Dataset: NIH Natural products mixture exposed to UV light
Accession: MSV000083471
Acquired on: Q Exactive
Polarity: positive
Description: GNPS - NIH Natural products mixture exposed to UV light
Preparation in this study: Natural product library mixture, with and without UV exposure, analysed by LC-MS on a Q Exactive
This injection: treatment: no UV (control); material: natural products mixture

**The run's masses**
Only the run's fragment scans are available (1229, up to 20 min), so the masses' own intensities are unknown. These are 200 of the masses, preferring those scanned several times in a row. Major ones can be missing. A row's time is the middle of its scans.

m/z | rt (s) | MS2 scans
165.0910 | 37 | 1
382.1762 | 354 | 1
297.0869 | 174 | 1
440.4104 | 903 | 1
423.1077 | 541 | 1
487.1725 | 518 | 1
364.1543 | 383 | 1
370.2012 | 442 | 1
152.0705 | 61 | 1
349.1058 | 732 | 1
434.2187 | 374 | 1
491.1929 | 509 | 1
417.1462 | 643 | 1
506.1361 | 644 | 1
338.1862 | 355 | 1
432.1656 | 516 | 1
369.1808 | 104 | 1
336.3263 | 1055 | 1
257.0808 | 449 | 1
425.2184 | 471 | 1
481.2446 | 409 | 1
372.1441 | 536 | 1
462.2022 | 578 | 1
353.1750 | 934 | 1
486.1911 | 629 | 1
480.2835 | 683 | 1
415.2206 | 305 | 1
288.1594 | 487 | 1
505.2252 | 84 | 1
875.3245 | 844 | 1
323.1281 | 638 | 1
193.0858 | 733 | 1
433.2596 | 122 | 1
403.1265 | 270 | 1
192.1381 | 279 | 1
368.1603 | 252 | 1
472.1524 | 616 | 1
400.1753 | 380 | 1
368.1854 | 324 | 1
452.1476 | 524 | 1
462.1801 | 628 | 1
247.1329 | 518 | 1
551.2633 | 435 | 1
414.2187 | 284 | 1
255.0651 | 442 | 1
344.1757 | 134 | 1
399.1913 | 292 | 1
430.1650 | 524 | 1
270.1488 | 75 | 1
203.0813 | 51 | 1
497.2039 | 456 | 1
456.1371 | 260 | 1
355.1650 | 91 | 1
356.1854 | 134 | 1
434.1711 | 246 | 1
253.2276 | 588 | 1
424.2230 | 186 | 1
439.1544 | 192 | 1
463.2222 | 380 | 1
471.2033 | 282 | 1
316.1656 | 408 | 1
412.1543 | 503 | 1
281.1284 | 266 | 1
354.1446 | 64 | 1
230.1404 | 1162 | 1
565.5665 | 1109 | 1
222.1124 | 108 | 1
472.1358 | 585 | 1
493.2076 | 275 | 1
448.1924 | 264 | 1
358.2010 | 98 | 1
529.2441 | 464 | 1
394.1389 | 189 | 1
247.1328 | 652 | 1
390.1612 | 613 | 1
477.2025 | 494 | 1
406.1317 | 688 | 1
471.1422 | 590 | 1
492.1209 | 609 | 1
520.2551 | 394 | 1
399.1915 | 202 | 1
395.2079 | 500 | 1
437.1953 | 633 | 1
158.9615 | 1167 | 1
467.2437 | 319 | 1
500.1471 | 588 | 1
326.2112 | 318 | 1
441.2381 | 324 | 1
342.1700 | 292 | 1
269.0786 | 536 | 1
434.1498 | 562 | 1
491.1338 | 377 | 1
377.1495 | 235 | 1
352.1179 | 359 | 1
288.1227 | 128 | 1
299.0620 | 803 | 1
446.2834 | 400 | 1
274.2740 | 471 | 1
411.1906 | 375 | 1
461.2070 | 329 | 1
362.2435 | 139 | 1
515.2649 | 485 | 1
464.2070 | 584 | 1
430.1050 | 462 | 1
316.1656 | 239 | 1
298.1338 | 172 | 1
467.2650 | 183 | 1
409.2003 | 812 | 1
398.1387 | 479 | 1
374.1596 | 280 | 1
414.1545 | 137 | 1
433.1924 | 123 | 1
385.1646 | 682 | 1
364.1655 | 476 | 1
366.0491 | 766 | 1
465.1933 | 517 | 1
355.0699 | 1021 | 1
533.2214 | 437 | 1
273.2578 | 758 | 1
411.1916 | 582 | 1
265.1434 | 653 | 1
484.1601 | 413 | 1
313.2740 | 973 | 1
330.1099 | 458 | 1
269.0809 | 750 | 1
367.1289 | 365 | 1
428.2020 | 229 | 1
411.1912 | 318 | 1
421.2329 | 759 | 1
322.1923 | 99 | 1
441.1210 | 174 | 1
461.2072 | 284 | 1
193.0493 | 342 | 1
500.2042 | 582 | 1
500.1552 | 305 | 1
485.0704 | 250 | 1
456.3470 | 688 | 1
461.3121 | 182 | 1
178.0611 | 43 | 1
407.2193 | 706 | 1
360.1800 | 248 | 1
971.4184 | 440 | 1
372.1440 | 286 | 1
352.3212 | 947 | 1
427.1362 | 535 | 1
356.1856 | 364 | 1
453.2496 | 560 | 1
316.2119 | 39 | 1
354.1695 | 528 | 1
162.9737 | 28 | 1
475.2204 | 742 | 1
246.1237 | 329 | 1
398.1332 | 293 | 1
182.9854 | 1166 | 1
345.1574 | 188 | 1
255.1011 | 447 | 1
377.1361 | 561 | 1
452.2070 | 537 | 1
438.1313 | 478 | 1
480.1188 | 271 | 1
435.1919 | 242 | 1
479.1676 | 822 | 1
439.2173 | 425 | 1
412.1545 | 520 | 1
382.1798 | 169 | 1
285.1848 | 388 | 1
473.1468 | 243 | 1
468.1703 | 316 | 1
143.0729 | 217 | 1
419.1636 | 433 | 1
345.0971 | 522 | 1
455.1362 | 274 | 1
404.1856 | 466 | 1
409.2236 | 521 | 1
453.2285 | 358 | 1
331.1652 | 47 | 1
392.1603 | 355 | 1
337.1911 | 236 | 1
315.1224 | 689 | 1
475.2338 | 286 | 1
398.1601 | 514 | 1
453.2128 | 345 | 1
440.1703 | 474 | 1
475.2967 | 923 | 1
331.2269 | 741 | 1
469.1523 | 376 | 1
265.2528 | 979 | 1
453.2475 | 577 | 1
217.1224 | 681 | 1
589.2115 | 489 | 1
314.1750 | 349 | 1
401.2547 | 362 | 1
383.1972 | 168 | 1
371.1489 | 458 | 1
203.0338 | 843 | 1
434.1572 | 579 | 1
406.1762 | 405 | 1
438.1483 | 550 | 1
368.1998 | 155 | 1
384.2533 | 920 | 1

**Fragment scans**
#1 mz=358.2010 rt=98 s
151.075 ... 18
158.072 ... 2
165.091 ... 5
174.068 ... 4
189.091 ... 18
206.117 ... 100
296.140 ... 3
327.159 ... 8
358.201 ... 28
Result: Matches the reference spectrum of Laudanosine. Formula C21H27NO4, ion [M+H]+, structure COc1ccc(CC2c3cc(OC)c(OC)cc3CCN2C)cc1OC.
Fragment ions: 151.075 = C9H11O2+ (piece *Cc1ccc(OC)c(OC)c1) | 165.091 = C10H13O2+ | 189.091 = C12H13O2+ | 206.117 = C12H16NO2+ (piece *C1c2cc(OC)c(OC)cc2CCN1C) | 327.159 = C20H23O4+ (loss of CH5N) | 358.201 = C21H28NO4+ precursor

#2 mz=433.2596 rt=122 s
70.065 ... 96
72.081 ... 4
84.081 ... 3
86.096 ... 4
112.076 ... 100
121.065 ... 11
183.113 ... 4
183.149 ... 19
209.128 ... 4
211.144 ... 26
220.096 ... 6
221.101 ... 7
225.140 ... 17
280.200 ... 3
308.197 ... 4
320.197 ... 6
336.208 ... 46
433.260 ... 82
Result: C23H33FN4O3, [M+H]+: CC(C)C(NC(=O)C1CCN(C(=O)C2CCCN2)CC1)C(=O)NCc1ccc(F)cc1 or an isomer (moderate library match).
Fragment ions: 112.076 = C6H10NO+ | 183.149 = C10H19N2O+ | 225.140 = C12H18FN2O+ | 308.197 = C16H26N3O3+ | 336.208 = C18H27FN3O2+ (loss of C5H7NO) | 433.260 = C23H34FN4O3+ precursor

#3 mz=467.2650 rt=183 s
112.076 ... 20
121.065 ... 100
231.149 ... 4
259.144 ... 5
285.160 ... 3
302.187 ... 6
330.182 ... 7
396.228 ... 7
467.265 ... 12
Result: [M+H]+ of C26H34N4O4: COc1ccc(CNC(=O)C(C)NC(=O)C2CCN(C(=O)C(N)Cc3ccccc3)CC2)cc1, or an isomer much like it.
Fragment ions: 112.076 = C6H10NO+ | 121.065 = C8H9O+ | 231.149 = C14H19N2O+ | 259.144 = C15H19N2O2+ | 302.187 = C17H24N3O2+ | 396.228 = C23H30N3O3+ (loss of C3H5NO) | 467.265 = C26H35N4O4+ precursor
Structure candidates for C26H34N4O4 [M+H]+, most likely first: COc1ccc(CNC(=O)C(C)NC(=O)C2CCN(C(=O)C(N)Cc3ccccc3)CC2)cc1, p=0.42 | other, p=0.58

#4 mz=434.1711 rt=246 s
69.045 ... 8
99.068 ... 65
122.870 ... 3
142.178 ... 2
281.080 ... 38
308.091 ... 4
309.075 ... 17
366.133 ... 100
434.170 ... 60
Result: [M+H]+ of C24H23N3O5, probably COc1ccc(-c2cc(=O)oc3cc(OCC(=O)NCCCn4ccnc4)ccc23)cc1.
Fragment ions: 69.045 = C3H5N2+ | 281.080 = C17H13O4+ (piece *COc1ccc2c(-c3ccc(OC)cc3)cc(=O)oc2c1) | 309.075 = C18H13O5+ (piece *C(=O)COc1ccc2c(-c3ccc(OC)cc3)cc(=O)oc2c1) | 366.133 = C21H20NO5+ (piece *CCCNC(=O)COc1ccc2c(-c3ccc(OC)cc3)cc(=O)oc2c1) | 434.170 = C24H24N3O5+ precursor
Structure candidates for C24H23N3O5 [M+H]+, most likely first: COc1ccc(-c2cc(=O)oc3cc(OCC(=O)NCCCn4ccnc4)ccc23)cc1, p=0.77 | other, p=0.23

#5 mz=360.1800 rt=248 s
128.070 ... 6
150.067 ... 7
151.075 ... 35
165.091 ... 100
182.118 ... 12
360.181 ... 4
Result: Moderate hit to N-(3,4-Dimethoxyphenethyl)-2-(3,4-dimethoxyphenyl)acetamide, COc1ccc(CC(=O)NCCc2ccc(OC)c(OC)c2)cc1OC; C20H25NO5 as [M+H]+. The formula is firmer than the structure.
Fragment ions: 151.075 = C9H11O2+ | 165.091 = C10H13O2+ | 182.118 = C10H16NO2+ | 360.181 = C20H26NO5+ precursor

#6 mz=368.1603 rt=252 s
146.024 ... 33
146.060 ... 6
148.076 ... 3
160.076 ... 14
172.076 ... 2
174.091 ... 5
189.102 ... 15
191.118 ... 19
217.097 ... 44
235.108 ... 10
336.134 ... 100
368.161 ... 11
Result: C20H21N3O4, [M+H]+: COC(=O)c1ccccc1NC(=O)N1CC2CC(C1)c1cccc(=O)n1C2 or an isomer (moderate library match). Ambiguous: COC(=O)c1cccc(NC(=O)N2CC3CC(C2)c2cccc(=O)n2C3)c1 fits too.
Fragment ions: 146.060 = C9H8NO+ | 148.076 = C9H10NO+ | 160.076 = C10H10NO+ | 172.076 = C11H10NO+ | 174.091 = C11H12NO+ | 189.102 = C11H13N2O+ | 191.118 = C11H15N2O+ | 217.097 = C12H13N2O2+ | 235.108 = C12H15N2O3+ | 336.134 = C19H18N3O3+ (loss of CH4O) | 368.161 = C20H22N3O4+ precursor

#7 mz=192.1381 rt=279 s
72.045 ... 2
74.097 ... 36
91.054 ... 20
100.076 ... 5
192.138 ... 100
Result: [M+H]+ of C12H17NO, probably N,N-Diethyl-2-phenylacetamide, CCN(CC)C(=O)Cc1ccccc1.
Fragment ions: 72.045 = C3H6NO+ | 74.097 = C4H12N+ (piece *N(CC)CC) | 91.054 = C7H7+ benzyl/tropylium | 100.076 = C5H10NO+ (piece *C(=O)N(CC)CC) | 192.138 = C12H18NO+ precursor
Structure candidates for C12H17NO [M+H]+, most likely first: N,N-Diethyl-2-phenylacetamide, CCN(CC)C(=O)Cc1ccccc1, p=0.77 | other, p=0.23

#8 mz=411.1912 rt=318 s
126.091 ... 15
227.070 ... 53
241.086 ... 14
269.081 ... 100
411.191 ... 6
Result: [M+H]+ of C23H26N2O5; probably Cc1coc2cc3oc(=O)c(CCC(=O)NCCCN4CCCC4=O)c(C)c3cc12 or a near isomer.
Fragment ions: 126.091 = C7H12NO+ | 227.070 = C14H11O3+ | 241.086 = C15H13O3+ | 269.081 = C16H13O4+ | 411.191 = C23H27N2O5+ precursor
Structure candidates for C23H26N2O5 [M+H]+, most likely first: Cc1coc2cc3oc(=O)c(CCC(=O)NCCCN4CCCC4=O)c(C)c3cc12, p=0.22 | Cc1coc2c(C)c3oc(=O)c(CC(=O)NCCCN4CCCC4=O)c(C)c3cc12, p=0.10 | Cc1coc2c1c(C)cc1oc(=O)c(CC(=O)NCCCN3CCCC3=O)c(C)c12, p=0.07 | other, p=0.61

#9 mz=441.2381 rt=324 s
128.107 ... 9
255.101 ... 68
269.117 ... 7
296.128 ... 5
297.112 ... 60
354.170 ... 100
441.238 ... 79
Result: [M+H]+ of C25H32N2O5; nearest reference Cc1oc2c(C)c3oc(=O)c(CCC(=O)NCCCN4CCOCC4)c(C)c3cc2c1C, or a close isomer.
Fragment ions: 128.107 = C7H14NO+ | 255.101 = C16H15O3+ | 269.117 = C17H17O3+ | 296.128 = C18H18NO3+ | 297.112 = C18H17O4+ | 354.170 = C21H24NO4+ (loss of C4H9NO) | 441.238 = C25H33N2O5+ precursor

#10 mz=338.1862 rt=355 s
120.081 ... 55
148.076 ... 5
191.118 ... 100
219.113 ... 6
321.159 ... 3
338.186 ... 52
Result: Level 2: C20H23N3O2 | [M+H]+ | NC(Cc1ccccc1)C(=O)N1CC2CC(C1)c1cccc(=O)n1C2.
Fragment ions: 120.081 = C8H10N+ phenylalanine immonium | 148.076 = C9H10NO+ (piece *C(=O)C(N)Cc1ccccc1) | 191.118 = C11H15N2O+ (piece *N1CC2CC(C1)c1cccc(=O)n1C2) | 219.113 = C12H15N2O2+ (piece *C(=O)N1CC2CC(C1)c1cccc(=O)n1C2) | 321.159 = C20H21N2O2+ (loss of NH3) | 338.186 = C20H24N3O2+ precursor

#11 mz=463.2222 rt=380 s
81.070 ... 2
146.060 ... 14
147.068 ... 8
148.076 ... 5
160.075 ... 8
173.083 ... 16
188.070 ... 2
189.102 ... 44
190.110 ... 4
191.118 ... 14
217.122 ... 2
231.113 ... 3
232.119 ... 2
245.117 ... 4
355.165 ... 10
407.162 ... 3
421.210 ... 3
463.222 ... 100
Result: Level 2: C27H30N2O5 | [M+H]+ | CCCCc1cc(=O)oc2cc(C)cc(OCC(=O)N3CC4CC(C3)c3cccc(=O)n3C4)c12 Alternative with the same formula: CCCCc1cc(=O)oc2c(C)c(OCC(=O)N3CC4CC(C3)c3cccc(=O)n3C4)ccc12.
Fragment ions: 146.060 = C9H8NO+ | 147.068 = C9H9NO+• | 148.076 = C9H10NO+ | 160.075 = C10H10NO+ | 173.083 = C11H11NO+• | 188.070 = C11H10NO2+ | 189.102 = C11H13N2O+ | 191.118 = C11H15N2O+ | 217.122 = C14H17O2+ | 231.113 = C13H15N2O2+ | 245.117 = C15H17O3+ | 355.165 = C20H23N2O4+ | 463.222 = C27H31N2O5+ precursor

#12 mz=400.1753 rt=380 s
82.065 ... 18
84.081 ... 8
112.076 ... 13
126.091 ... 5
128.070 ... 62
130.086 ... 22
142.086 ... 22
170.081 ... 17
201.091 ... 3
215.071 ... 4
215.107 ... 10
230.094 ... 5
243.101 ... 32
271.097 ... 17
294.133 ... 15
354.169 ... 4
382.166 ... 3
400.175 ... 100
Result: Level 3: C22H25NO6 | [M+H]+ | Cc1c(OCC(=O)N2CCC(C(=O)O)CC2)ccc2c3c(c(=O)oc12)CCCC3 or isomer.
Fragment ions: 112.076 = C6H10NO+ | 126.091 = C7H12NO+ | 128.070 = C6H10NO2+ | 130.086 = C6H12NO2+ | 142.086 = C7H12NO2+ | 170.081 = C8H12NO3+ | 201.091 = C13H13O2+ | 215.071 = C13H11O3+ | 215.107 = C14H15O2+ | 243.101 = C15H15O3+ | 271.097 = C16H15O4+ | 354.169 = C21H24NO4+ (loss of CH2O2) | 400.175 = C22H26NO6+ precursor

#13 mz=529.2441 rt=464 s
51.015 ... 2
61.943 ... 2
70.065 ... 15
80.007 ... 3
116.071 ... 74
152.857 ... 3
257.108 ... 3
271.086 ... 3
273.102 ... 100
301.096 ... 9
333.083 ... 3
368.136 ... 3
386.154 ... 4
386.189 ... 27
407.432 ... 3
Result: [M+H]+ of C30H32N4O5; probably CC(C)CC(NC(=O)C1Cc2c([nH]c3ccccc23)C2c3ccccc3C(=O)N12)C(=O)N1CCCC1C(=O)O or a near isomer.
Fragment ions: 70.065 = C4H8N+ | 116.071 = C5H10NO2+ | 273.102 = C18H13N2O+ | 301.096 = C19H13N2O2+ | 386.154 = C28H20NO+
Structure candidates for C30H32N4O5 [M+H]+, most likely first: CC(C)CC(NC(=O)C1Cc2c([nH]c3ccccc23)C2c3ccccc3C(=O)N12)C(=O)N1CCCC1C(=O)O, p=0.26 | CCC(C)C(NC(=O)C1Cc2c([nH]c3ccccc23)C2c3ccccc3C(=O)N12)C(=O)N1CCCC1C(=O)O, p=0.22 | other, p=0.52

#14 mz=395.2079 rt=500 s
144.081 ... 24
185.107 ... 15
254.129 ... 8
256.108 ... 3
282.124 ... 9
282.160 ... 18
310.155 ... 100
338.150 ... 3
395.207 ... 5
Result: C22H26N4O3, [M+H]+: CC(C)C(C(=O)NC1CC1)N1C(=O)N2CCc3c([nH]c4ccccc34)C2(C)C1=O or an isomer (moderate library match).
Fragment ions: 144.081 = C10H10N+ | 185.107 = C12H13N2+ | 256.108 = C14H14N3O2+ | 282.160 = C17H20N3O+ | 310.155 = C18H20N3O2+ (loss of C4H7NO) | 395.207 = C22H27N4O3+ precursor

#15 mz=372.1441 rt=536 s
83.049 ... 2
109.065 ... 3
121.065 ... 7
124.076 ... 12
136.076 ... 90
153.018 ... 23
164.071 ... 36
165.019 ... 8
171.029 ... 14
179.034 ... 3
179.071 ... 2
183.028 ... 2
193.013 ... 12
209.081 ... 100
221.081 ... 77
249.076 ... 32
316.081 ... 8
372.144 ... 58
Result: [M+H]+ of C20H21NO6; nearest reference COc1cccc(NC(=O)COc2cc(O)c3c(c2)OC(C)(C)CC3=O)c1, or a close isomer. The spectrum does not separate it from COc1ccc(NC(=O)COc2cc(O)c3c(c2)OC(C)(C)CC3=O)cc1.
Fragment ions: 109.065 = C7H9O+ | 124.076 = C7H10NO+ | 136.076 = C8H10NO+ | 153.018 = C7H5O4+ | 164.071 = C9H10NO2+ | 165.019 = C8H5O4+ | 171.029 = C7H7O5+ | 179.034 = C9H7O4+ | 179.071 = C10H11O3+ | 193.013 = C9H5O5+ | 209.081 = C11H13O4+ | 221.081 = C12H13O4+ | 249.076 = C13H13O5+ | 316.081 = C16H14NO6+ (loss of C4H8) | 372.144 = C20H22NO6+ precursor

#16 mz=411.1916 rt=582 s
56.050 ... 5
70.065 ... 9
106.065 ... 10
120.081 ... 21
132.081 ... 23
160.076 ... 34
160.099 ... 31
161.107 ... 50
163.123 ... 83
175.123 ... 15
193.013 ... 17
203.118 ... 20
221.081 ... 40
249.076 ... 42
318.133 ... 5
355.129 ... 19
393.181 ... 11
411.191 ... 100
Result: Level 2: C23H26N2O5 | [M+H]+ | CC1(C)CC(=O)c2c(O)cc(OCC(=O)N3CCN(c4ccccc4)CC3)cc2O1.
Fragment ions: 106.065 = C7H8N+ | 120.081 = C8H10N+ | 132.081 = C9H10N+ | 160.076 = C10H10NO+ | 160.099 = C10H12N2+• | 161.107 = C10H13N2+ (piece *N1CCN(c2ccccc2)CC1) | 163.123 = C10H15N2+ (piece *N1CCN(c2ccccc2)CC1) | 175.123 = C11H15N2+ | 193.013 = C9H5O5+ | 203.118 = C12H15N2O+ (piece *CC(=O)N1CCN(c2ccccc2)CC1) | 221.081 = C12H13O4+ (piece *COc1cc(O)c2c(c1)OC(C)(C)CC2=O) | 249.076 = C13H13O5+ (piece *C(=O)COc1cc(O)c2c(c1)OC(C)(C)CC2=O) | 318.133 = C17H20NO5+ (loss of C6H7N) | 355.129 = C19H19N2O5+ (loss of C4H8) | 393.181 = C23H25N2O4+ (loss of H2O) | 411.191 = C23H27N2O5+ precursor

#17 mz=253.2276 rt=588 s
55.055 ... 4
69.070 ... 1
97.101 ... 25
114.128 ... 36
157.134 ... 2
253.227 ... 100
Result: [M+H]+ of C15H28N2O; best candidate, uncertain: 1,3-bis(cyclohexylmethyl)urea, O=C(NCC1CCCCC1)NCC1CCCCC1. Likely class: Organic carbonic acids and derivatives.
Fragment ions: 55.055 = C4H7+ | 97.101 = C7H13+ | 114.128 = C7H16N+ | 157.134 = C8H17N2O+ (loss of C7H12) | 253.227 = C15H29N2O+ precursor
Structure candidates for C15H28N2O [M+H]+, most likely first: 1,3-bis(cyclohexylmethyl)urea, O=C(NCC1CCCCC1)NCC1CCCCC1, p=0.51 | other, p=0.49

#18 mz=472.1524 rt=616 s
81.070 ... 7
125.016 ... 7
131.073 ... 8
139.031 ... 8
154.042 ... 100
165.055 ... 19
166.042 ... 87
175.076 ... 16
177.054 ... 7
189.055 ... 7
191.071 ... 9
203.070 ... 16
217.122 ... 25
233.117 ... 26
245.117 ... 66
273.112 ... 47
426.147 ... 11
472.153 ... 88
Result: Level 3: C25H26ClNO6 | [M+H]+ | CCCCc1cc(=O)oc2cc(C)cc(OCC(=O)NC(Cc3ccc(Cl)cc3)C(=O)O)c12 or isomer.
Fragment ions: 125.016 = C7H6Cl+ | 139.031 = C8H8Cl+ | 154.042 = C8H9ClN+ | 165.055 = C9H9O3+ | 166.042 = C9H9ClN+ | 175.076 = C11H11O2+ | 177.054 = C10H9O3+ | 189.055 = C11H9O3+ | 203.070 = C12H11O3+ | 217.122 = C14H17O2+ | 233.117 = C14H17O3+ | 245.117 = C15H17O3+ | 273.112 = C16H17O4+ | 426.147 = C24H25ClNO4+ (loss of CH2O2) | 472.153 = C25H27ClNO6+ precursor

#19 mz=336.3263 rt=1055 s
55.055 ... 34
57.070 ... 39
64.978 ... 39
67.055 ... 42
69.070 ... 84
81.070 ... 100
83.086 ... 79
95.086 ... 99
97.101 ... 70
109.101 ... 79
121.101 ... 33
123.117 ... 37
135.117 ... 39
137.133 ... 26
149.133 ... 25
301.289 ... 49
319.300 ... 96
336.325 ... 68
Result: Tentatively the lipid FA 22:2 amide (C22H41NO, [M+H]+).
Fragment ions: 55.055 = C4H7+ | 57.070 = C4H9+ | 67.055 = C5H7+ | 69.070 = C5H9+ | 81.070 = C6H9+ | 83.086 = C6H11+ | 95.086 = C7H11+ | 97.101 = C7H13+ | 109.101 = C8H13+ | 121.101 = C9H13+ | 123.117 = C9H15+ | 135.117 = C10H15+ | 137.133 = C10H17+ | 149.133 = C11H17+ | 301.289 = C22H37+ (loss of H2O + NH3) | 319.300 = C22H39O+ (loss of NH3) | 336.325 = C22H42NO+ precursor

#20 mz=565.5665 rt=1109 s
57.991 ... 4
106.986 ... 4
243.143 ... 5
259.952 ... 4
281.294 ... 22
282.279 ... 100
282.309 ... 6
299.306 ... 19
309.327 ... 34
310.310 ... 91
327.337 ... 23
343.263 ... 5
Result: [M+H]+ of C36H72N2O2; probably N-[2-(hexadecanoylamino)ethyl]octadecanamide, CCCCCCCCCCCCCCCCCC(=O)NCCNC(=O)CCCCCCCCCCCCCCC or a near isomer.
Fragment ions: 281.294 = C18H37N2+ | 282.279 = C18H36NO+ | 299.306 = C18H39N2O+ | 309.327 = C20H41N2+ | 310.310 = C20H40NO+ | 327.337 = C20H43N2O+

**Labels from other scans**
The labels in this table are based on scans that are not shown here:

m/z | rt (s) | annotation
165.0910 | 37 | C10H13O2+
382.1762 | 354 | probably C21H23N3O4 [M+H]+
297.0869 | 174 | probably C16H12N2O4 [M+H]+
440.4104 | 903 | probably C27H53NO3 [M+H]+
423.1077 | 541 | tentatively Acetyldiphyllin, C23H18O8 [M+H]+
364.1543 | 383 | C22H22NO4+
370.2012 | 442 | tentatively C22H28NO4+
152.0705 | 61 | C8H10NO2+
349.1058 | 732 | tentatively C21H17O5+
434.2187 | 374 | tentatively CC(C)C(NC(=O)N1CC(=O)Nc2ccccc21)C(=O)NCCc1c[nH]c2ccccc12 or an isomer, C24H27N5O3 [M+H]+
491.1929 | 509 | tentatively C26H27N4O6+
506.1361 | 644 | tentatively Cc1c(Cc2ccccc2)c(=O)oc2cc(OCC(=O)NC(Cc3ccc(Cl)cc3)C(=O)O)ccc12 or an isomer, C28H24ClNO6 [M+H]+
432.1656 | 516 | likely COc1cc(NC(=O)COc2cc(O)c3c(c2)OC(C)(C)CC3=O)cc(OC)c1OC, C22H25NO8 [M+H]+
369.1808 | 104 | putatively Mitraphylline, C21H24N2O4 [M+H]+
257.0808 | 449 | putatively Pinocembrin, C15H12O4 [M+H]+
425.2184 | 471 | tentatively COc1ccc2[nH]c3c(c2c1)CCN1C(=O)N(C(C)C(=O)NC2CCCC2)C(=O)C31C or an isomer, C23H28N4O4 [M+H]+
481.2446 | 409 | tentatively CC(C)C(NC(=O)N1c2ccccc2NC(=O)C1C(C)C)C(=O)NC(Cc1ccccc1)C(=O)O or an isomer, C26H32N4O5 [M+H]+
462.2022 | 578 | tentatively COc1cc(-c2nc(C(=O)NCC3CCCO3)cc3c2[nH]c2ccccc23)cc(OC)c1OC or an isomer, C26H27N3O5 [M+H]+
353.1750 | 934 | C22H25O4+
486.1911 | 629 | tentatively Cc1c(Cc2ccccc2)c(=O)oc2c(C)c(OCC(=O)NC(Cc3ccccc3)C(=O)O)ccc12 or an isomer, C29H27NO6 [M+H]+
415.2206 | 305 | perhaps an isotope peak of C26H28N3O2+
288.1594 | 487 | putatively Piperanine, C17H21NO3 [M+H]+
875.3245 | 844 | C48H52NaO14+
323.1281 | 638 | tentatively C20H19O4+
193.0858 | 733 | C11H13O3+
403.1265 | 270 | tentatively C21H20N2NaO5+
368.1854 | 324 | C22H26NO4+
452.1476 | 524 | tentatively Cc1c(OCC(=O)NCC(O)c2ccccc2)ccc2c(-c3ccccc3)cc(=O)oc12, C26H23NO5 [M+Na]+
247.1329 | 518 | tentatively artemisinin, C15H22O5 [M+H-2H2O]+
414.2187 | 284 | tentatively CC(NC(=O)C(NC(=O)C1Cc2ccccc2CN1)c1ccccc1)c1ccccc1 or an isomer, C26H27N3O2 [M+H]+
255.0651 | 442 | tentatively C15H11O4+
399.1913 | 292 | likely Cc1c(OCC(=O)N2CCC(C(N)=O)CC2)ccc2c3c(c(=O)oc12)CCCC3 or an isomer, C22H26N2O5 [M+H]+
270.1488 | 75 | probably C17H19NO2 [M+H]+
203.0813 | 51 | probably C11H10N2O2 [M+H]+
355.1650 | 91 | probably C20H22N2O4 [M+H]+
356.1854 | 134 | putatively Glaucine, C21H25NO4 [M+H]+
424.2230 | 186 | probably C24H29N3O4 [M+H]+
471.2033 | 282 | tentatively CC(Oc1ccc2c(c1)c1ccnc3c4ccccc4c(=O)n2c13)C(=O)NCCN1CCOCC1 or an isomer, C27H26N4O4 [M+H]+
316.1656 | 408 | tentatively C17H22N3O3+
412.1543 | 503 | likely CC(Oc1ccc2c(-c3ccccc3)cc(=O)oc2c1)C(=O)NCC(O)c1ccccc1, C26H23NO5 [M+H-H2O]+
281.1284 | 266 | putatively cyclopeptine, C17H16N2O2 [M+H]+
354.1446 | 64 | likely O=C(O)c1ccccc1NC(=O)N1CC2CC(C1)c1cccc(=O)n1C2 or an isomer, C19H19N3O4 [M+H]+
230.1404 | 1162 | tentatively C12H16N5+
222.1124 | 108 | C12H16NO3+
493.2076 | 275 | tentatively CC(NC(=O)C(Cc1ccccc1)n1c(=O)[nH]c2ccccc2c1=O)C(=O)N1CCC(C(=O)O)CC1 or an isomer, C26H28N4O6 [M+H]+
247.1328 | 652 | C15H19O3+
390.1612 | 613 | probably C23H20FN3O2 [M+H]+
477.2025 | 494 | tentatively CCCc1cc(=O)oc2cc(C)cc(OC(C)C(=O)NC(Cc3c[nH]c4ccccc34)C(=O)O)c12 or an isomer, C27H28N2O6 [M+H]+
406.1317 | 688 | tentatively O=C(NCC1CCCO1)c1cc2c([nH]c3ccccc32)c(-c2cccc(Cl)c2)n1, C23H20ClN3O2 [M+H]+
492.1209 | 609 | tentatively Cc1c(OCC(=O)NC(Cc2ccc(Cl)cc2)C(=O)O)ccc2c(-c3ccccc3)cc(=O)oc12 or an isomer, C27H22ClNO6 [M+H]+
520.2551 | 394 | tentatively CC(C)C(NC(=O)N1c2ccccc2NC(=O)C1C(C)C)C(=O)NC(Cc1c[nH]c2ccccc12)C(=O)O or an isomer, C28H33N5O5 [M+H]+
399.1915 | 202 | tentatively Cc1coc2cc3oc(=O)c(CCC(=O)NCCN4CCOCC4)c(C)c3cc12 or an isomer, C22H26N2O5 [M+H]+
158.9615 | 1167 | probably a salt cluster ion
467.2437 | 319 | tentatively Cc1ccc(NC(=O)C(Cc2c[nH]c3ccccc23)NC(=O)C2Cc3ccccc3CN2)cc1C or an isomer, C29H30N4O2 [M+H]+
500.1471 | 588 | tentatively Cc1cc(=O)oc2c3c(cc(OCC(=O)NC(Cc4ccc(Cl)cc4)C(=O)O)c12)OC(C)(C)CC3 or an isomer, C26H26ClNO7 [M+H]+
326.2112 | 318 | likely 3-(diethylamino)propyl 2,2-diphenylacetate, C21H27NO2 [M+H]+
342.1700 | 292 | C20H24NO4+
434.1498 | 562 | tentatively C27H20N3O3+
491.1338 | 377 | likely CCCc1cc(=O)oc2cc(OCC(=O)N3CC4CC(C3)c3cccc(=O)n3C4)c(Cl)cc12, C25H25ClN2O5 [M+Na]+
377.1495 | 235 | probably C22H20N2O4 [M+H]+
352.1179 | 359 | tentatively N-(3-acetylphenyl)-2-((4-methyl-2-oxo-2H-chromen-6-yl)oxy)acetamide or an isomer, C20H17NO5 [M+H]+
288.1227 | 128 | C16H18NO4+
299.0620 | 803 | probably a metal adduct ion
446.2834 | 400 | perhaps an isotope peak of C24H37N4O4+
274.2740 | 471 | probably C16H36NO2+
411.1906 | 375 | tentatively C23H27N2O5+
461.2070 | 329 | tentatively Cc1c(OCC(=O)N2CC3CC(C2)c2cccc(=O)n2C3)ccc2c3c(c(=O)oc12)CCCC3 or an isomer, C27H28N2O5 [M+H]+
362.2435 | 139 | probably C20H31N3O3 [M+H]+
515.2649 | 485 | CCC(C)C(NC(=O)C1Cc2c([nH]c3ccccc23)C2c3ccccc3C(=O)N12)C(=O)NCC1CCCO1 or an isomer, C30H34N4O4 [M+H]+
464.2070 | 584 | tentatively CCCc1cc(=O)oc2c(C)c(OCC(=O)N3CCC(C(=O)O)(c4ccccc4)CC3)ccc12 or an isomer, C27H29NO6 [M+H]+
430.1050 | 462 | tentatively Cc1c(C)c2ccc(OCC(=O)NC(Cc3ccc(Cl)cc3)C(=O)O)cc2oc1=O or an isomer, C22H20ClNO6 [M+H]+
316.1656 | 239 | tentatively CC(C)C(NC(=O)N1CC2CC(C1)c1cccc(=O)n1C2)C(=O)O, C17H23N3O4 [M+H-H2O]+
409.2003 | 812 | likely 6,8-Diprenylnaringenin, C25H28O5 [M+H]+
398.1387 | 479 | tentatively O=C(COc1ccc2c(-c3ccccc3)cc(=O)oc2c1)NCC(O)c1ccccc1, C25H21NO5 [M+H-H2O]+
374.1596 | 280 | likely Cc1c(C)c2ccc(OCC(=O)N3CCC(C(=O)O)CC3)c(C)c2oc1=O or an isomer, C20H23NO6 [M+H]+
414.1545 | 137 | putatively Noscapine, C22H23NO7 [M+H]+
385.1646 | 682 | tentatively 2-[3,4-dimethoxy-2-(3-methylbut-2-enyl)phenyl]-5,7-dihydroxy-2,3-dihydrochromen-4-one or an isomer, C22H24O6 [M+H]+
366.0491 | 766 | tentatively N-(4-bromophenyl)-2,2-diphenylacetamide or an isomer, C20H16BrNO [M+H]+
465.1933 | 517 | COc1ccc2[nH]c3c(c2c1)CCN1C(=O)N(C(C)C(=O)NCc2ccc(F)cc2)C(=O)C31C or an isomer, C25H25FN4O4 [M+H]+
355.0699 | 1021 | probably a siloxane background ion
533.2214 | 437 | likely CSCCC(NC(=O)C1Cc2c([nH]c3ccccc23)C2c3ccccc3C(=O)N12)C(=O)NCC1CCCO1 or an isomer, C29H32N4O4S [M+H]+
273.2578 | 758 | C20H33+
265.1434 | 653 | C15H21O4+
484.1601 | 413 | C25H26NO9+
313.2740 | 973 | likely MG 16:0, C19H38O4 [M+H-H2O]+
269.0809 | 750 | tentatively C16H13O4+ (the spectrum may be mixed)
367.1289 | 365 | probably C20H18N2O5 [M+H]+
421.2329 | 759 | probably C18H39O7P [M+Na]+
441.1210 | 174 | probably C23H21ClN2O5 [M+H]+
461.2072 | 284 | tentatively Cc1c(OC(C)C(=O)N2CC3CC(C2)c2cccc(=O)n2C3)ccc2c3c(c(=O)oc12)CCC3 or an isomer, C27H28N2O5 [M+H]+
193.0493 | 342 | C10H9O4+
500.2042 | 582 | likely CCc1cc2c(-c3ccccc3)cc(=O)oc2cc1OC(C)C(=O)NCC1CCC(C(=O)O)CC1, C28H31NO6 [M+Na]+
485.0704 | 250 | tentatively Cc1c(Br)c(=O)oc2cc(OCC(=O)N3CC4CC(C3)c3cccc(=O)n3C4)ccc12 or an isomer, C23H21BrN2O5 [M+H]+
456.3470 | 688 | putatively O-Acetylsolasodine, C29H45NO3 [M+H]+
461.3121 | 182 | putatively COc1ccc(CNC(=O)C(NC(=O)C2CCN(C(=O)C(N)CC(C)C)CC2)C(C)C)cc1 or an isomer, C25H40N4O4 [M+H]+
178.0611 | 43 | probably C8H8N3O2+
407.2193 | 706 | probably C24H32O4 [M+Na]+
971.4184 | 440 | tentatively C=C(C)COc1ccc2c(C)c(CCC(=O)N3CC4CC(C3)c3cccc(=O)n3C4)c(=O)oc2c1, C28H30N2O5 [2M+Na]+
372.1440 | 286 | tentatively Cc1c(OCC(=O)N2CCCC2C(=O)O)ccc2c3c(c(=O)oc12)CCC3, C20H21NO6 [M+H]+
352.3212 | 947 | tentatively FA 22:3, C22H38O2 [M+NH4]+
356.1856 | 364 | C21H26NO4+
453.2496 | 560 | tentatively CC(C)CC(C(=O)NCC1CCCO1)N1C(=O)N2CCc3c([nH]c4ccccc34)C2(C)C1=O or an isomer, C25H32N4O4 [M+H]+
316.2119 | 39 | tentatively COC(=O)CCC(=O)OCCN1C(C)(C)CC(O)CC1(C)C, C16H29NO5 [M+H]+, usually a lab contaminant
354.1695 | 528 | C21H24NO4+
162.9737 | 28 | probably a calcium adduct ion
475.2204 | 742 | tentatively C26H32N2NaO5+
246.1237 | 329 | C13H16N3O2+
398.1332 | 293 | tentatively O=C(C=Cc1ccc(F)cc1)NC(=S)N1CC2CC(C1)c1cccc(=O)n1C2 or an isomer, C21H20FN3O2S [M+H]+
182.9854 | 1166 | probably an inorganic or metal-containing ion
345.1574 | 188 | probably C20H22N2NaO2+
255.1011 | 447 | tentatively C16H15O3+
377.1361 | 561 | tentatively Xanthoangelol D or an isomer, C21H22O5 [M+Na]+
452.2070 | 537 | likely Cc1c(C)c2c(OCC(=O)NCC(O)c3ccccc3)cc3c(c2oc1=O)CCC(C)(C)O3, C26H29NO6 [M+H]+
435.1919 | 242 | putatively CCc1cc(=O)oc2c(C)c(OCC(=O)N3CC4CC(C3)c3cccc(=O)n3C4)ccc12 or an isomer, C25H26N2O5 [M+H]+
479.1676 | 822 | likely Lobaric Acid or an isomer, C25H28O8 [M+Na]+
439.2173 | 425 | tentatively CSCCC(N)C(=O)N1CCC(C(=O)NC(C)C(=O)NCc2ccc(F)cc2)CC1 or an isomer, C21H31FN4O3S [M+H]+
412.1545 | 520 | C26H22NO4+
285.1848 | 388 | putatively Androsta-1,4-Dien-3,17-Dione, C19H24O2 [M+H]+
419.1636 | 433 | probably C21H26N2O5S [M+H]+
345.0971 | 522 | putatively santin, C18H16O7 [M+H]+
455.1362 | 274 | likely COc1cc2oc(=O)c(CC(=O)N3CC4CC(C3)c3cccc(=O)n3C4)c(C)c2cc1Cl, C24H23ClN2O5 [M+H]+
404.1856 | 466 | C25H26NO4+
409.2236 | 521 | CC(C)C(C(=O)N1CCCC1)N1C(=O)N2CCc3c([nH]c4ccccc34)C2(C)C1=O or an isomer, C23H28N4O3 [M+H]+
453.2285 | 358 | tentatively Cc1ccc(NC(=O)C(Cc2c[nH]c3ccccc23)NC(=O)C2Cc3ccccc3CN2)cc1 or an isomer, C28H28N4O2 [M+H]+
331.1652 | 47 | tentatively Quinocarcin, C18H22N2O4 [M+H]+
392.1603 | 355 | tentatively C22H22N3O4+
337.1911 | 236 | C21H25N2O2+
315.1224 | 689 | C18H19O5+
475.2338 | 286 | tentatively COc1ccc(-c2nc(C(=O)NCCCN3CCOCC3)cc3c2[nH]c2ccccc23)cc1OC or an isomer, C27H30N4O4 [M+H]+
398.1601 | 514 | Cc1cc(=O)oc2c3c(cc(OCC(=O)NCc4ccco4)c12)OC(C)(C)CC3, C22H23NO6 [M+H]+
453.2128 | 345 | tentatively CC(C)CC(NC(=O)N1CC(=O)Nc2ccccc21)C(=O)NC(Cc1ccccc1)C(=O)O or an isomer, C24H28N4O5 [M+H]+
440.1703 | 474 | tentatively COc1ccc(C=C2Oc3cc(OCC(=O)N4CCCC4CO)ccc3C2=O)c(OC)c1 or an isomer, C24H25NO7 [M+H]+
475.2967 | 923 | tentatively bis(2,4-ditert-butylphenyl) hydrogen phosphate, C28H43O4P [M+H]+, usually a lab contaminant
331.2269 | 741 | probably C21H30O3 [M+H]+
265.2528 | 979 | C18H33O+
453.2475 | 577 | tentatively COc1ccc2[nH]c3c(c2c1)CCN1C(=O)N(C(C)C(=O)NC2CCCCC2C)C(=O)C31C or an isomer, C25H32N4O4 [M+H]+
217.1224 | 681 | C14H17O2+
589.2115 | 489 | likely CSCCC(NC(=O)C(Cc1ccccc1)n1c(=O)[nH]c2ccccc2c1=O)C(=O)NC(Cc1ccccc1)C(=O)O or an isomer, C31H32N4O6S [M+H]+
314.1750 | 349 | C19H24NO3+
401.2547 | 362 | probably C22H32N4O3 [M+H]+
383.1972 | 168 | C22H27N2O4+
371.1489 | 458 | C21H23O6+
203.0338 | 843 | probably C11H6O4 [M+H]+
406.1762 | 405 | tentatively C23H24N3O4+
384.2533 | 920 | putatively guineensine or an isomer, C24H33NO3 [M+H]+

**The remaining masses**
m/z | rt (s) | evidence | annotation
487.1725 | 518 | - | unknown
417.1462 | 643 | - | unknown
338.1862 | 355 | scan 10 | putatively NC(Cc1ccccc1)C(=O)N1CC2CC(C1)c1cccc(=O)n1C2, C20H23N3O2 [M+H]+
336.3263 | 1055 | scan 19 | tentatively FA 22:2 amide, C22H41NO [M+H]+, usually a lab contaminant
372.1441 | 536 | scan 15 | tentatively COc1cccc(NC(=O)COc2cc(O)c3c(c2)OC(C)(C)CC3=O)c1 or an isomer, C20H21NO6 [M+H]+
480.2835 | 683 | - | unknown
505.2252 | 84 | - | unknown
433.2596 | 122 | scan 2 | tentatively CC(C)C(NC(=O)C1CCN(C(=O)C2CCCN2)CC1)C(=O)NCc1ccc(F)cc1 or an isomer, C23H33FN4O3 [M+H]+
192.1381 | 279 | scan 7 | likely N,N-Diethyl-2-phenylacetamide, C12H17NO [M+H]+
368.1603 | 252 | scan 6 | tentatively COC(=O)c1ccccc1NC(=O)N1CC2CC(C1)c1cccc(=O)n1C2 or an isomer, C20H21N3O4 [M+H]+
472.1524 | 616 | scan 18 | tentatively CCCCc1cc(=O)oc2cc(C)cc(OCC(=O)NC(Cc3ccc(Cl)cc3)C(=O)O)c12 or an isomer, C25H26ClNO6 [M+H]+
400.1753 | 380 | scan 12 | tentatively Cc1c(OCC(=O)N2CCC(C(=O)O)CC2)ccc2c3c(c(=O)oc12)CCCC3 or an isomer, C22H25NO6 [M+H]+
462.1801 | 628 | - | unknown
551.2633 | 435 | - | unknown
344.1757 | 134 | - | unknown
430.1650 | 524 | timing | probably [M+H]+ of the molecule that gives 452.1476 (C26H23NO5)
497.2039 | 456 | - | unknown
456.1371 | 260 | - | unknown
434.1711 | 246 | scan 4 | likely COc1ccc(-c2cc(=O)oc3cc(OCC(=O)NCCCn4ccnc4)ccc23)cc1, C24H23N3O5 [M+H]+
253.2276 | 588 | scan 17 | tentatively 1,3-bis(cyclohexylmethyl)urea, C15H28N2O [M+H]+, usually a lab contaminant
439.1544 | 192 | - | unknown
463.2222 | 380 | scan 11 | putatively CCCCc1cc(=O)oc2cc(C)cc(OCC(=O)N3CC4CC(C3)c3cccc(=O)n3C4)c12 or an isomer, C27H30N2O5 [M+H]+
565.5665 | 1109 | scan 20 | likely N-[2-(hexadecanoylamino)ethyl]octadecanamide or an isomer, C36H72N2O2 [M+H]+, usually a lab contaminant
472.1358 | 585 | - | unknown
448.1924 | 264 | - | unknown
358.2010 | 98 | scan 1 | putatively Laudanosine, C21H27NO4 [M+H]+
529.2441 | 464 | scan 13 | likely CC(C)CC(NC(=O)C1Cc2c([nH]c3ccccc23)C2c3ccccc3C(=O)N12)C(=O)N1CCCC1C(=O)O or an isomer, C30H32N4O5 [M+H]+
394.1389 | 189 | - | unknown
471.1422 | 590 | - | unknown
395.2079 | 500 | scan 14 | tentatively CC(C)C(C(=O)NC1CC1)N1C(=O)N2CCc3c([nH]c4ccccc34)C2(C)C1=O or an isomer, C22H26N4O3 [M+H]+
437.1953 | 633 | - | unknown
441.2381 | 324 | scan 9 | tentatively Cc1oc2c(C)c3oc(=O)c(CCC(=O)NCCCN4CCOCC4)c(C)c3cc2c1C or an isomer, C25H32N2O5 [M+H]+
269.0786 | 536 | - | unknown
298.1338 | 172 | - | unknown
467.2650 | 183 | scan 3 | COc1ccc(CNC(=O)C(C)NC(=O)C2CCN(C(=O)C(N)Cc3ccccc3)CC2)cc1 or an isomer, C26H34N4O4 [M+H]+
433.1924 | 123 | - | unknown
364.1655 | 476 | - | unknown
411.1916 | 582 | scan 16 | putatively CC1(C)CC(=O)c2c(O)cc(OCC(=O)N3CCN(c4ccccc4)CC3)cc2O1, C23H26N2O5 [M+H]+
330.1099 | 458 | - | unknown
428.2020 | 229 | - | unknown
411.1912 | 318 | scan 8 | likely Cc1coc2cc3oc(=O)c(CCC(=O)NCCCN4CCCC4=O)c(C)c3cc12 or an isomer, C23H26N2O5 [M+H]+
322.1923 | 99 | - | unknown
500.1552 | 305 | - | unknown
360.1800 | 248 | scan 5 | tentatively N-(3,4-Dimethoxyphenethyl)-2-(3,4-dimethoxyphenyl)acetamide or an isomer, C20H25NO5 [M+H]+
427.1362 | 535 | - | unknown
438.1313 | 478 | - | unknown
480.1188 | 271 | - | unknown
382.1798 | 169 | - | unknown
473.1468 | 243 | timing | probably [M+K]+ of the molecule that gives 435.1919 (C25H26N2O5)
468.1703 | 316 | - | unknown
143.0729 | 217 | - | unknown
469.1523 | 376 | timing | probably [M+H]+ of the molecule that gives 491.1338 (C25H25ClN2O5)
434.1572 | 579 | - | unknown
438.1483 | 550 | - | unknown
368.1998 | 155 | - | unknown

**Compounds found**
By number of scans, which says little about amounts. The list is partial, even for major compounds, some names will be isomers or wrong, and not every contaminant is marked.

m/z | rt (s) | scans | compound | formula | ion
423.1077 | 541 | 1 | tentatively Acetyldiphyllin | C23H18O8 | [M+H]+
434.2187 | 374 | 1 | tentatively CC(C)C(NC(=O)N1CC(=O)Nc2ccccc21)C(=O)NCCc1c[nH]c2ccccc12 or an isomer | C24H27N5O3 | [M+H]+
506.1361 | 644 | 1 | tentatively Cc1c(Cc2ccccc2)c(=O)oc2cc(OCC(=O)NC(Cc3ccc(Cl)cc3)C(=O)O)ccc12 or an isomer | C28H24ClNO6 | [M+H]+
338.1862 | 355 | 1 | putatively NC(Cc1ccccc1)C(=O)N1CC2CC(C1)c1cccc(=O)n1C2 | C20H23N3O2 | [M+H]+
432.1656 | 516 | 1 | likely COc1cc(NC(=O)COc2cc(O)c3c(c2)OC(C)(C)CC3=O)cc(OC)c1OC | C22H25NO8 | [M+H]+
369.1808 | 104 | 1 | putatively Mitraphylline | C21H24N2O4 | [M+H]+
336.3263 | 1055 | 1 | tentatively FA 22:2 amide, usually a lab contaminant | C22H41NO | [M+H]+
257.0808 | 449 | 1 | putatively Pinocembrin | C15H12O4 | [M+H]+
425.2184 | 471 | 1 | tentatively COc1ccc2[nH]c3c(c2c1)CCN1C(=O)N(C(C)C(=O)NC2CCCC2)C(=O)C31C or an isomer | C23H28N4O4 | [M+H]+
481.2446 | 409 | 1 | tentatively CC(C)C(NC(=O)N1c2ccccc2NC(=O)C1C(C)C)C(=O)NC(Cc1ccccc1)C(=O)O or an isomer | C26H32N4O5 | [M+H]+
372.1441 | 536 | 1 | tentatively COc1cccc(NC(=O)COc2cc(O)c3c(c2)OC(C)(C)CC3=O)c1 or an isomer | C20H21NO6 | [M+H]+
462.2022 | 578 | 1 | tentatively COc1cc(-c2nc(C(=O)NCC3CCCO3)cc3c2[nH]c2ccccc23)cc(OC)c1OC or an isomer | C26H27N3O5 | [M+H]+
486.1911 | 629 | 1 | tentatively Cc1c(Cc2ccccc2)c(=O)oc2c(C)c(OCC(=O)NC(Cc3ccccc3)C(=O)O)ccc12 or an isomer | C29H27NO6 | [M+H]+
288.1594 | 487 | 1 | putatively Piperanine | C17H21NO3 | [M+H]+
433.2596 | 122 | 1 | tentatively CC(C)C(NC(=O)C1CCN(C(=O)C2CCCN2)CC1)C(=O)NCc1ccc(F)cc1 or an isomer | C23H33FN4O3 | [M+H]+
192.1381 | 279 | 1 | likely N,N-Diethyl-2-phenylacetamide | C12H17NO | [M+H]+
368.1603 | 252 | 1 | tentatively COC(=O)c1ccccc1NC(=O)N1CC2CC(C1)c1cccc(=O)n1C2 or an isomer | C20H21N3O4 | [M+H]+
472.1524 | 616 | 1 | tentatively CCCCc1cc(=O)oc2cc(C)cc(OCC(=O)NC(Cc3ccc(Cl)cc3)C(=O)O)c12 or an isomer | C25H26ClNO6 | [M+H]+
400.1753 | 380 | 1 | tentatively Cc1c(OCC(=O)N2CCC(C(=O)O)CC2)ccc2c3c(c(=O)oc12)CCCC3 or an isomer | C22H25NO6 | [M+H]+
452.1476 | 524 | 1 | tentatively Cc1c(OCC(=O)NCC(O)c2ccccc2)ccc2c(-c3ccccc3)cc(=O)oc12 | C26H23NO5 | [M+Na]+
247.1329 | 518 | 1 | tentatively artemisinin | C15H22O5 | [M+H-2H2O]+
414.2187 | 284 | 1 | tentatively CC(NC(=O)C(NC(=O)C1Cc2ccccc2CN1)c1ccccc1)c1ccccc1 or an isomer | C26H27N3O2 | [M+H]+
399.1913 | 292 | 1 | likely Cc1c(OCC(=O)N2CCC(C(N)=O)CC2)ccc2c3c(c(=O)oc12)CCCC3 or an isomer | C22H26N2O5 | [M+H]+
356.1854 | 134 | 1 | putatively Glaucine | C21H25NO4 | [M+H]+
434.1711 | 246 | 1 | likely COc1ccc(-c2cc(=O)oc3cc(OCC(=O)NCCCn4ccnc4)ccc23)cc1 | C24H23N3O5 | [M+H]+
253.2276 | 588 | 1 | tentatively 1,3-bis(cyclohexylmethyl)urea, usually a lab contaminant | C15H28N2O | [M+H]+
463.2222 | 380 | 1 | putatively CCCCc1cc(=O)oc2cc(C)cc(OCC(=O)N3CC4CC(C3)c3cccc(=O)n3C4)c12 or an isomer | C27H30N2O5 | [M+H]+
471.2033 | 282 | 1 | tentatively CC(Oc1ccc2c(c1)c1ccnc3c4ccccc4c(=O)n2c13)C(=O)NCCN1CCOCC1 or an isomer | C27H26N4O4 | [M+H]+
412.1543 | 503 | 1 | likely CC(Oc1ccc2c(-c3ccccc3)cc(=O)oc2c1)C(=O)NCC(O)c1ccccc1 | C26H23NO5 | [M+H-H2O]+
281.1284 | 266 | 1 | putatively cyclopeptine | C17H16N2O2 | [M+H]+
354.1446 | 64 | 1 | likely O=C(O)c1ccccc1NC(=O)N1CC2CC(C1)c1cccc(=O)n1C2 or an isomer | C19H19N3O4 | [M+H]+
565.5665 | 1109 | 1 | likely N-[2-(hexadecanoylamino)ethyl]octadecanamide or an isomer, usually a lab contaminant | C36H72N2O2 | [M+H]+
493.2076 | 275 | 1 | tentatively CC(NC(=O)C(Cc1ccccc1)n1c(=O)[nH]c2ccccc2c1=O)C(=O)N1CCC(C(=O)O)CC1 or an isomer | C26H28N4O6 | [M+H]+
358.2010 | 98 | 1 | putatively Laudanosine | C21H27NO4 | [M+H]+
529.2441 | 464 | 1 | likely CC(C)CC(NC(=O)C1Cc2c([nH]c3ccccc23)C2c3ccccc3C(=O)N12)C(=O)N1CCCC1C(=O)O or an isomer | C30H32N4O5 | [M+H]+
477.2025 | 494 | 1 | tentatively CCCc1cc(=O)oc2cc(C)cc(OC(C)C(=O)NC(Cc3c[nH]c4ccccc34)C(=O)O)c12 or an isomer | C27H28N2O6 | [M+H]+
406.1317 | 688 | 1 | tentatively O=C(NCC1CCCO1)c1cc2c([nH]c3ccccc32)c(-c2cccc(Cl)c2)n1 | C23H20ClN3O2 | [M+H]+
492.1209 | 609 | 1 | tentatively Cc1c(OCC(=O)NC(Cc2ccc(Cl)cc2)C(=O)O)ccc2c(-c3ccccc3)cc(=O)oc12 or an isomer | C27H22ClNO6 | [M+H]+
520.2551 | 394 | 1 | tentatively CC(C)C(NC(=O)N1c2ccccc2NC(=O)C1C(C)C)C(=O)NC(Cc1c[nH]c2ccccc12)C(=O)O or an isomer | C28H33N5O5 | [M+H]+
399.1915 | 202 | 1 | tentatively Cc1coc2cc3oc(=O)c(CCC(=O)NCCN4CCOCC4)c(C)c3cc12 or an isomer | C22H26N2O5 | [M+H]+
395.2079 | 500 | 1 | tentatively CC(C)C(C(=O)NC1CC1)N1C(=O)N2CCc3c([nH]c4ccccc34)C2(C)C1=O or an isomer | C22H26N4O3 | [M+H]+
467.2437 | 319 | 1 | tentatively Cc1ccc(NC(=O)C(Cc2c[nH]c3ccccc23)NC(=O)C2Cc3ccccc3CN2)cc1C or an isomer | C29H30N4O2 | [M+H]+
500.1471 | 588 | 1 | tentatively Cc1cc(=O)oc2c3c(cc(OCC(=O)NC(Cc4ccc(Cl)cc4)C(=O)O)c12)OC(C)(C)CC3 or an isomer | C26H26ClNO7 | [M+H]+
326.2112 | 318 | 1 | likely 3-(diethylamino)propyl 2,2-diphenylacetate | C21H27NO2 | [M+H]+
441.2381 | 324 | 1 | tentatively Cc1oc2c(C)c3oc(=O)c(CCC(=O)NCCCN4CCOCC4)c(C)c3cc2c1C or an isomer | C25H32N2O5 | [M+H]+
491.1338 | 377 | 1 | likely CCCc1cc(=O)oc2cc(OCC(=O)N3CC4CC(C3)c3cccc(=O)n3C4)c(Cl)cc12 | C25H25ClN2O5 | [M+Na]+
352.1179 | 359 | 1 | tentatively N-(3-acetylphenyl)-2-((4-methyl-2-oxo-2H-chromen-6-yl)oxy)acetamide or an isomer | C20H17NO5 | [M+H]+
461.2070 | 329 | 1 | tentatively Cc1c(OCC(=O)N2CC3CC(C2)c2cccc(=O)n2C3)ccc2c3c(c(=O)oc12)CCCC3 or an isomer | C27H28N2O5 | [M+H]+
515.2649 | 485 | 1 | CCC(C)C(NC(=O)C1Cc2c([nH]c3ccccc23)C2c3ccccc3C(=O)N12)C(=O)NCC1CCCO1 or an isomer | C30H34N4O4 | [M+H]+
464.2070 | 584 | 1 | tentatively CCCc1cc(=O)oc2c(C)c(OCC(=O)N3CCC(C(=O)O)(c4ccccc4)CC3)ccc12 or an isomer | C27H29NO6 | [M+H]+
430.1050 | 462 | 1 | tentatively Cc1c(C)c2ccc(OCC(=O)NC(Cc3ccc(Cl)cc3)C(=O)O)cc2oc1=O or an isomer | C22H20ClNO6 | [M+H]+
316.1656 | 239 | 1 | tentatively CC(C)C(NC(=O)N1CC2CC(C1)c1cccc(=O)n1C2)C(=O)O | C17H23N3O4 | [M+H-H2O]+
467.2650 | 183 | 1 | COc1ccc(CNC(=O)C(C)NC(=O)C2CCN(C(=O)C(N)Cc3ccccc3)CC2)cc1 or an isomer | C26H34N4O4 | [M+H]+
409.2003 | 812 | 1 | likely 6,8-Diprenylnaringenin | C25H28O5 | [M+H]+
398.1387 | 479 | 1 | tentatively O=C(COc1ccc2c(-c3ccccc3)cc(=O)oc2c1)NCC(O)c1ccccc1 | C25H21NO5 | [M+H-H2O]+
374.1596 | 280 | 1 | likely Cc1c(C)c2ccc(OCC(=O)N3CCC(C(=O)O)CC3)c(C)c2oc1=O or an isomer | C20H23NO6 | [M+H]+
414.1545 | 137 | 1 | putatively Noscapine | C22H23NO7 | [M+H]+
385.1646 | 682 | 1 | tentatively 2-[3,4-dimethoxy-2-(3-methylbut-2-enyl)phenyl]-5,7-dihydroxy-2,3-dihydrochromen-4-one or an isomer | C22H24O6 | [M+H]+
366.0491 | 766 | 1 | tentatively N-(4-bromophenyl)-2,2-diphenylacetamide or an isomer | C20H16BrNO | [M+H]+
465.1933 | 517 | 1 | COc1ccc2[nH]c3c(c2c1)CCN1C(=O)N(C(C)C(=O)NCc2ccc(F)cc2)C(=O)C31C or an isomer | C25H25FN4O4 | [M+H]+
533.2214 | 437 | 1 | likely CSCCC(NC(=O)C1Cc2c([nH]c3ccccc23)C2c3ccccc3C(=O)N12)C(=O)NCC1CCCO1 or an isomer | C29H32N4O4S | [M+H]+
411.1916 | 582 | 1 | putatively CC1(C)CC(=O)c2c(O)cc(OCC(=O)N3CCN(c4ccccc4)CC3)cc2O1 | C23H26N2O5 | [M+H]+
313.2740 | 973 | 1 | likely MG 16:0 | C19H38O4 | [M+H-H2O]+
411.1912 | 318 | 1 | likely Cc1coc2cc3oc(=O)c(CCC(=O)NCCCN4CCCC4=O)c(C)c3cc12 or an isomer | C23H26N2O5 | [M+H]+
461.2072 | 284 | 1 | tentatively Cc1c(OC(C)C(=O)N2CC3CC(C2)c2cccc(=O)n2C3)ccc2c3c(c(=O)oc12)CCC3 or an isomer | C27H28N2O5 | [M+H]+
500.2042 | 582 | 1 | likely CCc1cc2c(-c3ccccc3)cc(=O)oc2cc1OC(C)C(=O)NCC1CCC(C(=O)O)CC1 | C28H31NO6 | [M+Na]+
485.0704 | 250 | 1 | tentatively Cc1c(Br)c(=O)oc2cc(OCC(=O)N3CC4CC(C3)c3cccc(=O)n3C4)ccc12 or an isomer | C23H21BrN2O5 | [M+H]+
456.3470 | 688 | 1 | putatively O-Acetylsolasodine | C29H45NO3 | [M+H]+
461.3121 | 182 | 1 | putatively COc1ccc(CNC(=O)C(NC(=O)C2CCN(C(=O)C(N)CC(C)C)CC2)C(C)C)cc1 or an isomer | C25H40N4O4 | [M+H]+
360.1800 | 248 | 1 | tentatively N-(3,4-Dimethoxyphenethyl)-2-(3,4-dimethoxyphenyl)acetamide or an isomer | C20H25NO5 | [M+H]+